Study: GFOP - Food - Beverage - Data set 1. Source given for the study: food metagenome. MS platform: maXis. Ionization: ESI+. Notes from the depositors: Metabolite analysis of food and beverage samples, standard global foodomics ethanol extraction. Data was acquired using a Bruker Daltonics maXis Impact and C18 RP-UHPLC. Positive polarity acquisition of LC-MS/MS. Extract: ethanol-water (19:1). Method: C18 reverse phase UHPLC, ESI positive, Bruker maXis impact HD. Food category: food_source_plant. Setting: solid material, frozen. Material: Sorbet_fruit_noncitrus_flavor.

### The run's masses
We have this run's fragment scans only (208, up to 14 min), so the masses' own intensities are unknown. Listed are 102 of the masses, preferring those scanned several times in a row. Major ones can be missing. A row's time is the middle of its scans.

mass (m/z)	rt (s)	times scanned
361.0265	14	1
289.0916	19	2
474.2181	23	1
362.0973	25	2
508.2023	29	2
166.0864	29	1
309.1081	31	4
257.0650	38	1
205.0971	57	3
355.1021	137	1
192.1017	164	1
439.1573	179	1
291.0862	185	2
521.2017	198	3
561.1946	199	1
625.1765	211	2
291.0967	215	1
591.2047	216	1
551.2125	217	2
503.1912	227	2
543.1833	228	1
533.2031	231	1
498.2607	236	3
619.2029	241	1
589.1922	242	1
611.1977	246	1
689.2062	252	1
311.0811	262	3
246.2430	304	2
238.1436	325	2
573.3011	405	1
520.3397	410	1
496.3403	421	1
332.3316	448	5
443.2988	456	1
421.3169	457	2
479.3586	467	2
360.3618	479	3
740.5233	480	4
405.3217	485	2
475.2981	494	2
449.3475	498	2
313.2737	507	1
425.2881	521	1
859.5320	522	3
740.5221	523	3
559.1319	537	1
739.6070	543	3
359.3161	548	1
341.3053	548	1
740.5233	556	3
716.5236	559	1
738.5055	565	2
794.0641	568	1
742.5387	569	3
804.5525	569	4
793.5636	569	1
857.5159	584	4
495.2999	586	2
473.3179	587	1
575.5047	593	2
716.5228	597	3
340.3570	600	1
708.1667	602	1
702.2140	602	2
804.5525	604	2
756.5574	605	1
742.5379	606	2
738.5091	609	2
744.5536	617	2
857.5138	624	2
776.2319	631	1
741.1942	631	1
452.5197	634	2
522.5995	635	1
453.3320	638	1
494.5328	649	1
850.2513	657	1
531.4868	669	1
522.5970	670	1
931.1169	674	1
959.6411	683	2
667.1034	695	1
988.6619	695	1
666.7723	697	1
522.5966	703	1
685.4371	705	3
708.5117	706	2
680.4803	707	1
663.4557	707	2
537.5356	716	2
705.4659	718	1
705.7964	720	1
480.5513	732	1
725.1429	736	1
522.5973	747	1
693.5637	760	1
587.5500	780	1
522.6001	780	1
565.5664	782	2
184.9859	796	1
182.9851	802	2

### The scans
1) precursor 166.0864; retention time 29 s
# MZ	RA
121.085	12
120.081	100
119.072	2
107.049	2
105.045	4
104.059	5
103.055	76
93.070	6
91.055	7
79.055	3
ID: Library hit: Phenylalanine; C9H11NO2; [M+H]+; NC(Cc1ccccc1)C(=O)O. Class: Carboxylic acids and derivatives.
Assigned peaks:
79.055: C6H7+ (C3H5NO2 lost)
91.055: C7H7+ benzyl/tropylium
93.070: C7H9+ (C2H3NO2 lost)
103.055: C8H7+ (CH5NO2 lost)
107.049: C7H7O+ (C2H5NO lost)
120.081: C8H10N+ phenylalanine immonium

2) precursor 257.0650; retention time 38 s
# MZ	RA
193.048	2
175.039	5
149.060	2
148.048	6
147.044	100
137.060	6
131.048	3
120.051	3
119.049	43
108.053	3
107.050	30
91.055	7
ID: [M+H]+ of C11H12O7, probably Piscidic Acid, O=C(O)C(O)C(O)(Cc1ccc(O)cc1)C(=O)O. Class: Phenylpropanoic acids.
Assigned peaks:
107.050: C7H7O+ hydroxybenzyl
119.049: C8H7O+
137.060: C8H9O2+
147.044: C9H7O2+
175.039: C10H7O3+
Ranked candidates for C11H12O7 [M+H]+:
0.72 Piscidic Acid, O=C(O)C(O)C(O)(Cc1ccc(O)cc1)C(=O)O
0.28 other

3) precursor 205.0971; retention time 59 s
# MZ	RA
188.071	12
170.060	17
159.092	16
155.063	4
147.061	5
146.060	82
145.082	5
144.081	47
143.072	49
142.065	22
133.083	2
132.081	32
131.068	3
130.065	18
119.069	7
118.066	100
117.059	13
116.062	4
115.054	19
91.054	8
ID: Putatively Tryptophan (C11H12N2O2, [M+H]+): NC(Cc1c[nH]c2ccccc12)C(=O)O. Compound class: Organoheterocyclic compounds > Indoles and derivatives.
Assigned peaks:
91.054: C7H7+
115.054: C9H7+ (C2H6N2O2 lost)
118.066: C8H8N+ (C3H5NO2 lost)
130.065: C9H8N+ indolylmethyl (quinolinium)
132.081: C9H10N+ (C2H3NO2 lost)
142.065: C10H8N+ (CH5NO2 lost)
144.081: C10H10N+ (CH3NO2 lost)
146.060: C9H8NO+ (C2H5NO lost)
159.092: C10H11N2+ tryptophan immonium
170.060: C11H8NO+ (H2O + NH3 lost)
188.071: C11H10NO2+ (NH3 lost)

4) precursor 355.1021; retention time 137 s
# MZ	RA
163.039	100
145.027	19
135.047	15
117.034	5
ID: [M+H]+ of C16H18O9, probably Chlorogenic Acid, O=C(C=Cc1ccc(O)c(O)c1)OC1CC(O)(C(=O)O)CC(O)C1O. Class: Cinnamic acids and derivatives.
Assigned peaks:
117.034: C8H5O+
163.039: C9H7O3+ caffeoyl acylium
Ranked candidates for C16H18O9 [M+H]+:
0.87 Chlorogenic Acid, O=C(C=Cc1ccc(O)c(O)c1)OC1CC(O)(C(=O)O)CC(O)C1O
0.04 Cryptochlorogenic acid, O=C(C=Cc1ccc(O)c(O)c1)OC1C(O)CC(O)(C(=O)O)CC1O
0.09 other

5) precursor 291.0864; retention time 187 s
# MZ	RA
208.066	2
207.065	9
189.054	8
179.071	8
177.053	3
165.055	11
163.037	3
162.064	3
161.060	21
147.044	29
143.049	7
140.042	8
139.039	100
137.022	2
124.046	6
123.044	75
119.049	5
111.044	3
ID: [M+H]+, C15H14O6, Oc1cc(O)c2c(c1)OC(c1ccc(O)c(O)c1)C(O)C2, epicatechin [level 2] The spectrum does not separate it from 3`,4,4`,5,7-Pentahydroxyflavan (Oc1cc(O)c2c(c1)OC(c1ccc(O)c(O)c1)CC2O). (Flavonoids).
Assigned peaks:
111.044: C6H7O2+
119.049: C8H7O+
123.044: C7H7O2+
139.039: C7H7O3+
143.049: C10H7O+
147.044: C9H7O2+
161.060: C10H9O2+
165.055: C9H9O3+
179.071: C10H11O3+
207.065: C11H11O4+ (C4H4O2 lost)

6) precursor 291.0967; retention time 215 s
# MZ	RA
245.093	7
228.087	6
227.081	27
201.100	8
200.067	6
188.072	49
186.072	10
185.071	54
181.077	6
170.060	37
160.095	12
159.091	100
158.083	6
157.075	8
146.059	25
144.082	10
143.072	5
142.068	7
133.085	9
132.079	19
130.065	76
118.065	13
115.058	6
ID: Tentatively Malonyltryptophan, O=C(O)CC(=O)NC(Cc1c[nH]c2ccccc12)C(=O)O (C14H14N2O5, [M+H]+). Class: Carboxylic acids and derivatives.
Assigned peaks:
118.065: C8H8N+
130.065: C9H8N+
159.091: C10H11N2+
170.060: C11H8NO+
185.071: C11H9N2O+
227.081: C13H11N2O2+ (CH2O2 + H2O lost)
245.093: C13H13N2O3+ (CH2O2 lost)
Ranked candidates for C14H14N2O5 [M+H]+:
0.66 Malonyltryptophan, O=C(O)CC(=O)NC(Cc1c[nH]c2ccccc12)C(=O)O
0.34 other

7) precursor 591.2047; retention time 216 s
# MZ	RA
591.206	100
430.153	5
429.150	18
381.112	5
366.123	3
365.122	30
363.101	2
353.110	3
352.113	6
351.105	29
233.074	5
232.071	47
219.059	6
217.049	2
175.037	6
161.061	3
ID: [M+Na]+ of C27H36O13; a weak lead is Citrusin B, COc1cc(C(O)C(CO)Oc2c(OC)cc(C=CCO)cc2OC)ccc1OC1OC(CO)C(O)C(O)C1O or something close to it. Class: Lignan glycosides.
Assigned peaks:
175.037: C8H8NaO3+
232.071: C11H13NaO4+•
351.105: C15H20NaO8+
352.113: C15H21NaO8+•
429.150: C21H26NaO8+
591.206: precursor

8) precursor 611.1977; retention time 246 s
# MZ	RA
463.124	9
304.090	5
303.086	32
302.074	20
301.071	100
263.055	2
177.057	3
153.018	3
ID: Likely Hesperidin, COc1ccc(C2CC(=O)c3c(O)cc(OC4OC(COC5OC(C)C(O)C(O)C5O)C(O)C(O)C4O)cc3O2)cc1O or a close isomer (C28H34O15, [M+H]+). Class: Flavonoids.
Assigned peaks:
301.071: C16H13O6+
303.086: C16H15O6+
463.124: C22H23O11+
Ranked candidates for C28H34O15 [M+H]+:
0.43 Hesperidin, COc1ccc(C2CC(=O)c3c(O)cc(OC4OC(COC5OC(C)C(O)C(O)C5O)C(O)C(O)C4O)cc3O2)cc1O
0.11 Neohesperidin, COc1ccc(C2CC(=O)c3c(O)cc(OC4OC(CO)C(O)C(O)C4OC4OC(C)C(O)C(O)C4O)cc3O2)cc1O
0.46 other

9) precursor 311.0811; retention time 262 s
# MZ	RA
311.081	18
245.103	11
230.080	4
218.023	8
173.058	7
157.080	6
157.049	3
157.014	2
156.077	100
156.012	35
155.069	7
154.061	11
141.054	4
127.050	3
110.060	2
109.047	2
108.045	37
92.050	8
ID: [M+H]+ of C12H14N4O4S, probably Sulfadimethoxine, COc1cc(NS(=O)(=O)c2ccc(N)cc2)nc(OC)n1. Class: Benzene and substituted derivatives.
Assigned peaks:
92.050: C6H6N+
108.045: C6H6NO+
154.061: C6H8N3O2+
156.012: C6H6NO2S+
156.077: C6H10N3O2+
218.023: C6H8N3O4S+ (C6H7N lost)
245.103: C12H13N4O2+ (H2O2S lost)
311.081: precursor
Ranked candidates for C12H14N4O4S [M+H]+:
0.79 Sulfadimethoxine, COc1cc(NS(=O)(=O)c2ccc(N)cc2)nc(OC)n1
0.09 sulphamoprine, COc1cc(OC)nc(NS(=O)(=O)c2ccc(N)cc2)n1
0.05 Sulfadoxine, COc1ncnc(NS(=O)(=O)c2ccc(N)cc2)c1OC
0.07 other

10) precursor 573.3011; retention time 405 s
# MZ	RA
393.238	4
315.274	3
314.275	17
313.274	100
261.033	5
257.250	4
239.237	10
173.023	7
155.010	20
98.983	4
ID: Probably LPI 16:0, C25H49O12P, as [M+H]+.
Assigned peaks:
98.983: H4O4P+
155.010: C3H8O5P+
239.237: C16H31O+
313.274: C19H37O3+

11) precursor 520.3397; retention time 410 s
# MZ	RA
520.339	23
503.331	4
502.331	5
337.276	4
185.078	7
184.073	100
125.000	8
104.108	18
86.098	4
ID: [M+H]+ of LPC 18:2, C26H50NO7P (rule-based lipid annotation).
Assigned peaks:
104.108: C5H14NO+
125.000: C2H6O4P+
184.073: C5H15NO4P+
502.331: C26H49NO6P+ (H2O lost)
520.339: precursor

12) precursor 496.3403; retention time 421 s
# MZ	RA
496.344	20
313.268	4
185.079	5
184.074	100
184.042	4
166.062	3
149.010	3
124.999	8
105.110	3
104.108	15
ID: LPC 16:0, C24H50NO7P, [M+H]+; lysophosphatidylcholine by its class-specific fragments. The spectrum gives chain length, not branching or attachment site.
Assigned peaks:
104.108: C5H14NO+
184.074: C5H15NO4P+
496.344: precursor

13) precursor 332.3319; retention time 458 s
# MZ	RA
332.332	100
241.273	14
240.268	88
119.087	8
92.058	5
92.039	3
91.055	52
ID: [M]+ of C23H42N: Benzyl-dimethyl-tetradecylammonium, CCCCCCCCCCCCCC[N+](C)(C)Cc1ccccc1, or an isomer much like it. Class: Benzene and substituted derivatives.
Assigned peaks:
91.055: C7H7+
119.087: C9H11+
240.268: C16H34N+ (C7H8 lost)
332.332: precursor

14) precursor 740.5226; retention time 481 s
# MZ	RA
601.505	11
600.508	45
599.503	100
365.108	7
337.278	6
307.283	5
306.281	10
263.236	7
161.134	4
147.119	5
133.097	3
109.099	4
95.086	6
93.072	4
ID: Lipid: PE 36:4 (C41H74NO8P, [M+H]+).
Assigned peaks:
95.086: C7H11+
306.281: C20H36NO+
599.503: C39H67O4+

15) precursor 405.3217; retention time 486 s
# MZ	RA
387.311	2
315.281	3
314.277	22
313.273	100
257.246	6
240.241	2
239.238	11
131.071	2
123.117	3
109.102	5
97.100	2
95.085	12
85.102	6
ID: [M+H]+ of C22H44O6; a weak lead is [3-(2,3-dihydroxypropoxy)-2-hydroxypropyl] hexadecanoate, CCCCCCCCCCCCCCCC(=O)OCC(O)COCC(O)CO or something close to it. Class: Glycerolipids.
Assigned peaks:
85.102: C6H13+
95.085: C7H11+
109.102: C8H13+
239.238: C16H31O+
313.273: C19H37O3+ (C3H8O3 lost)
Ranked candidates for C22H44O6 [M+H]+:
0.29 [3-(2,3-dihydroxypropoxy)-2-hydroxypropyl] hexadecanoate, CCCCCCCCCCCCCCCC(=O)OCC(O)COCC(O)CO
0.03 CCCCCCCCCCCCCCCC(=O)OC(CO)COCC(O)CO (in silico)
0.68 other

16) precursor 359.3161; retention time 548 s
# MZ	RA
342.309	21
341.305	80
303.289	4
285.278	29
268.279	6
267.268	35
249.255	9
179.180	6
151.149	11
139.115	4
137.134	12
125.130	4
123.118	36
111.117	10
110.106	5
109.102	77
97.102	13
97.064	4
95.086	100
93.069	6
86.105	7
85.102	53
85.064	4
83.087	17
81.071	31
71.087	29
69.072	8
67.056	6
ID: Level 3: C21H42O4 | [M+H]+ | MG 18:0 or isomer. Branching and the place of the chain on the backbone are not determined. Belongs to monoacylglycerol.
Assigned peaks:
85.064: C5H9O+
85.102: C6H13+
95.086: C7H11+
109.102: C8H13+
111.117: C8H15+
123.118: C9H15+
179.180: C13H23+
267.268: C18H35O+ (C3H8O3 lost)
285.278: C18H37O2+ (C3H6O2 lost)
341.305: C21H41O3+ (H2O lost)

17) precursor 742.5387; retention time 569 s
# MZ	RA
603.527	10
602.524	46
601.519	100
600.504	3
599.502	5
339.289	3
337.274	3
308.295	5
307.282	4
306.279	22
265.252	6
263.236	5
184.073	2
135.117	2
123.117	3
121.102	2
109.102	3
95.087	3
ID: PE 36:3, C41H76NO8P, [M+H]+; phosphatidylethanolamine by its class-specific fragments.
Assigned peaks:
263.236: C18H31O+
265.252: C18H33O+
306.279: C20H36NO+
308.295: C20H38NO+
599.502: C39H67O4+
601.519: C39H69O4+

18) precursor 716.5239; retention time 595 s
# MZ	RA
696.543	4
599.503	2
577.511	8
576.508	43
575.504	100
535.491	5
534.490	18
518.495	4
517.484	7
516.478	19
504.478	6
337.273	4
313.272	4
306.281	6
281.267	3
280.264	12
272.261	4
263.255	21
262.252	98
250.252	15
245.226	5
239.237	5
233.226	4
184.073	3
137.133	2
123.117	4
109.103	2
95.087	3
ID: Lipid: PE 34:2 (C39H74NO8P, [M+H]+). Sum composition; the individual chains are not resolved.
Assigned peaks:
123.117: C9H15+
239.237: C16H31O+
245.226: C18H29+
250.252: C17H32N+
262.252: C18H32N+
280.264: C18H34NO+
306.281: C20H36NO+
337.273: C21H37O3+
504.478: C33H62NO2+
516.478: C34H62NO2+
518.495: C34H64NO2+
534.490: C34H64NO3+
575.504: C37H67O4+

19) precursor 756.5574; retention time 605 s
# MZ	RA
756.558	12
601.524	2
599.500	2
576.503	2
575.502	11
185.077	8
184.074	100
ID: PC 34:3, C42H78NO8P, [M+H]+; phosphatidylcholine by its class-specific fragments.
Assigned peaks:
184.074: C5H15NO4P+
575.502: C37H67O4+
756.558: precursor

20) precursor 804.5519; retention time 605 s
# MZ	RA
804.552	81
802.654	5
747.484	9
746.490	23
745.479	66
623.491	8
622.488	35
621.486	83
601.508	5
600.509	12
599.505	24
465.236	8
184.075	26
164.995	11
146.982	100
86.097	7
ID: A weak lead: PC 36:4, C44H80NO8P, [M+Na]+.
Assigned peaks:
86.097: C5H12N+
146.982: C2H5NaO4P+
599.505: C39H67O4+
745.479: C41H71NaO8P+ (C3H9N lost)
804.552: precursor

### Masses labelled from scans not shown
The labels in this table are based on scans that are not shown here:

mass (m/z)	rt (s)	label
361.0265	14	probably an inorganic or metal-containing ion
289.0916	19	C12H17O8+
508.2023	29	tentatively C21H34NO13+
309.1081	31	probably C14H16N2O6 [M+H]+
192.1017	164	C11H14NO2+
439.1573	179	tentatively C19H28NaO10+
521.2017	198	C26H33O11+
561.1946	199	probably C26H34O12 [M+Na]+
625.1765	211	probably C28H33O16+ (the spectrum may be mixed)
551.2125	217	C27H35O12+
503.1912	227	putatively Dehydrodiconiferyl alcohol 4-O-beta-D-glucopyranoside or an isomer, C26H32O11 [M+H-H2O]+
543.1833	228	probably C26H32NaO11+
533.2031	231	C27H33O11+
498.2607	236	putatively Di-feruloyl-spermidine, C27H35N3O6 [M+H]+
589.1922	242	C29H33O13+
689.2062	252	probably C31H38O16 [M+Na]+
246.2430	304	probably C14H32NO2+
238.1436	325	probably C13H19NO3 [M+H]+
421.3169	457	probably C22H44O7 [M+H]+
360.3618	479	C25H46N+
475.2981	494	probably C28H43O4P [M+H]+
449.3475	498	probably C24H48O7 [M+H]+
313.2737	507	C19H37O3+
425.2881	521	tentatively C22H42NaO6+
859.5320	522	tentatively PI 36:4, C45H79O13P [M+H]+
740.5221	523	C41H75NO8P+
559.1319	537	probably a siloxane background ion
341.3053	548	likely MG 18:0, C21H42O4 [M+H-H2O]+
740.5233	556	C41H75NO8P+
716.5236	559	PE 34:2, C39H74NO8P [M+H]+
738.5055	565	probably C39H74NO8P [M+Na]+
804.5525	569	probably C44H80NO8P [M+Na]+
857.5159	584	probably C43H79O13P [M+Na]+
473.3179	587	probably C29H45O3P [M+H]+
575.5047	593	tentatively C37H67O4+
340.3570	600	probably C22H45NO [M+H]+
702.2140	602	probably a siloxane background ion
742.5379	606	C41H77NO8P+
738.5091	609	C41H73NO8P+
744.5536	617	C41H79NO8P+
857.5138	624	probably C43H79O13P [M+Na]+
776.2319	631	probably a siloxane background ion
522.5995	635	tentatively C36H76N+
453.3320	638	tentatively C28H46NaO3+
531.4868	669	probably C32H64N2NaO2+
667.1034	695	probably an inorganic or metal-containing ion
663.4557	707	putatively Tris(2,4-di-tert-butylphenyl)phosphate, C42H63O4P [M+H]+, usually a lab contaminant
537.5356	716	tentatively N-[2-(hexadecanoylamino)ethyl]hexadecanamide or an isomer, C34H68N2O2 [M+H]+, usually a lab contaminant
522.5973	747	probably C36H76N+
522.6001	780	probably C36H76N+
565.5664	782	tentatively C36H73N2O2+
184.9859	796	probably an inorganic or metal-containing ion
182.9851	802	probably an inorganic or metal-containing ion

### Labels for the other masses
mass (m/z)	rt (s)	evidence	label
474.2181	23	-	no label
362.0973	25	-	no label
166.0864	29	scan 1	putatively Phenylalanine, C9H11NO2 [M+H]+
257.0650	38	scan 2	likely Piscidic Acid, C11H12O7 [M+H]+
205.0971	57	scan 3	putatively Tryptophan, C11H12N2O2 [M+H]+
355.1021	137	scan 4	likely Chlorogenic Acid, C16H18O9 [M+H]+
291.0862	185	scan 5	putatively epicatechin or an isomer, C15H14O6 [M+H]+
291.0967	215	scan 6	tentatively Malonyltryptophan, C14H14N2O5 [M+H]+
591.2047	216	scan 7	tentatively Citrusin B or an isomer, C27H36O13 [M+Na]+
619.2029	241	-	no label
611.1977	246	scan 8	likely Hesperidin or an isomer, C28H34O15 [M+H]+
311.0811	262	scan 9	likely Sulfadimethoxine, C12H14N4O4S [M+H]+, often an added standard
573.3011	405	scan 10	likely LPI 16:0, C25H49O12P [M+H]+
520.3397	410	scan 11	LPC 18:2, C26H50NO7P [M+H]+
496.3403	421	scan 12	LPC 16:0, C24H50NO7P [M+H]+
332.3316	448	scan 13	Benzyl-dimethyl-tetradecylammonium or an isomer, C23H42N [M]+, usually a lab contaminant
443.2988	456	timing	probably [M+Na]+ of the molecule that gives 421.3169 (C22H44O7)
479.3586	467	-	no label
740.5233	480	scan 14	PE 36:4, C41H74NO8P [M+H]+
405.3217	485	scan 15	tentatively [3-(2,3-dihydroxypropoxy)-2-hydroxypropyl] hexadecanoate or an isomer, C22H44O6 [M+H]+, usually a lab contaminant
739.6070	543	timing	probably [2M+Na]+ of the molecule that gives 341.3053 (likely MG 18:0)
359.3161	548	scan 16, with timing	probably [M+H]+ of the molecule that gives 341.3053 (likely MG 18:0)
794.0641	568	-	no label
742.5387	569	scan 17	PE 36:3, C41H76NO8P [M+H]+
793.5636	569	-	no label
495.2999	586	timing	probably [M+Na]+ of the molecule that gives 473.3179 (C29H45O3P)
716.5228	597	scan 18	PE 34:2, C39H74NO8P [M+H]+
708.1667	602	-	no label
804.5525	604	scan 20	tentatively PC 36:4, C44H80NO8P [M+Na]+
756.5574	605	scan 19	PC 34:3, C42H78NO8P [M+H]+
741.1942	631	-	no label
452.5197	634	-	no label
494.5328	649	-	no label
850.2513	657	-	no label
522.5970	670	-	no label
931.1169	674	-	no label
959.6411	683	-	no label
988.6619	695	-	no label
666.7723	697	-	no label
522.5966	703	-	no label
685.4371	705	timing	probably [M+Na]+ of the molecule that gives 663.4557 (putatively Tris(2,4-di-tert-butylphenyl)phosphate), usually a lab contaminant
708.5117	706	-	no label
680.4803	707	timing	probably [M+NH4]+ of the molecule that gives 663.4557 (putatively Tris(2,4-di-tert-butylphenyl)phosphate), usually a lab contaminant
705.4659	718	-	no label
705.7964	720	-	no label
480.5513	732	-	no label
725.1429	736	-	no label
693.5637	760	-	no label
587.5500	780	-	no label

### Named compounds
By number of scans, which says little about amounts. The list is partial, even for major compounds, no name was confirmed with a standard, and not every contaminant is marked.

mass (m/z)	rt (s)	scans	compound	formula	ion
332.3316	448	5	Benzyl-dimethyl-tetradecylammonium or an isomer, usually a lab contaminant	C23H42N	[M]+
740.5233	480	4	PE 36:4	C41H74NO8P	[M+H]+
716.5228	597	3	PE 34:2	C39H74NO8P	[M+H]+
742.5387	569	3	PE 36:3	C41H76NO8P	[M+H]+
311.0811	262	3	likely Sulfadimethoxine, often an added standard	C12H14N4O4S	[M+H]+
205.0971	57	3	putatively Tryptophan	C11H12N2O2	[M+H]+
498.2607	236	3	putatively Di-feruloyl-spermidine	C27H35N3O6	[M+H]+
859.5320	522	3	tentatively PI 36:4	C45H79O13P	[M+H]+
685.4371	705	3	putatively Tris(2,4-di-tert-butylphenyl)phosphate, usually a lab contaminant	C42H63O4P	probably [M+Na]+
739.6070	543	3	likely MG 18:0	C21H42O4	probably [2M+Na]+
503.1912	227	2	putatively Dehydrodiconiferyl alcohol 4-O-beta-D-glucopyranoside or an isomer	C26H32O11	[M+H-H2O]+
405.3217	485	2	tentatively [3-(2,3-dihydroxypropoxy)-2-hydroxypropyl] hexadecanoate or an isomer, usually a lab contaminant	C22H44O6	[M+H]+
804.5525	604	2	tentatively PC 36:4	C44H80NO8P	[M+Na]+
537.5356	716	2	tentatively N-[2-(hexadecanoylamino)ethyl]hexadecanamide or an isomer, usually a lab contaminant	C34H68N2O2	[M+H]+
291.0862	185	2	putatively epicatechin or an isomer	C15H14O6	[M+H]+
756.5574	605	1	PC 34:3	C42H78NO8P	[M+H]+
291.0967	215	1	tentatively Malonyltryptophan	C14H14N2O5	[M+H]+
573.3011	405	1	likely LPI 16:0	C25H49O12P	[M+H]+
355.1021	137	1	likely Chlorogenic Acid	C16H18O9	[M+H]+
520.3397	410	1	LPC 18:2	C26H50NO7P	[M+H]+
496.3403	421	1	LPC 16:0	C24H50NO7P	[M+H]+
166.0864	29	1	putatively Phenylalanine	C9H11NO2	[M+H]+
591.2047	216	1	tentatively Citrusin B or an isomer	C27H36O13	[M+Na]+
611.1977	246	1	likely Hesperidin or an isomer	C28H34O15	[M+H]+
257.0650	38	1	likely Piscidic Acid	C11H12O7	[M+H]+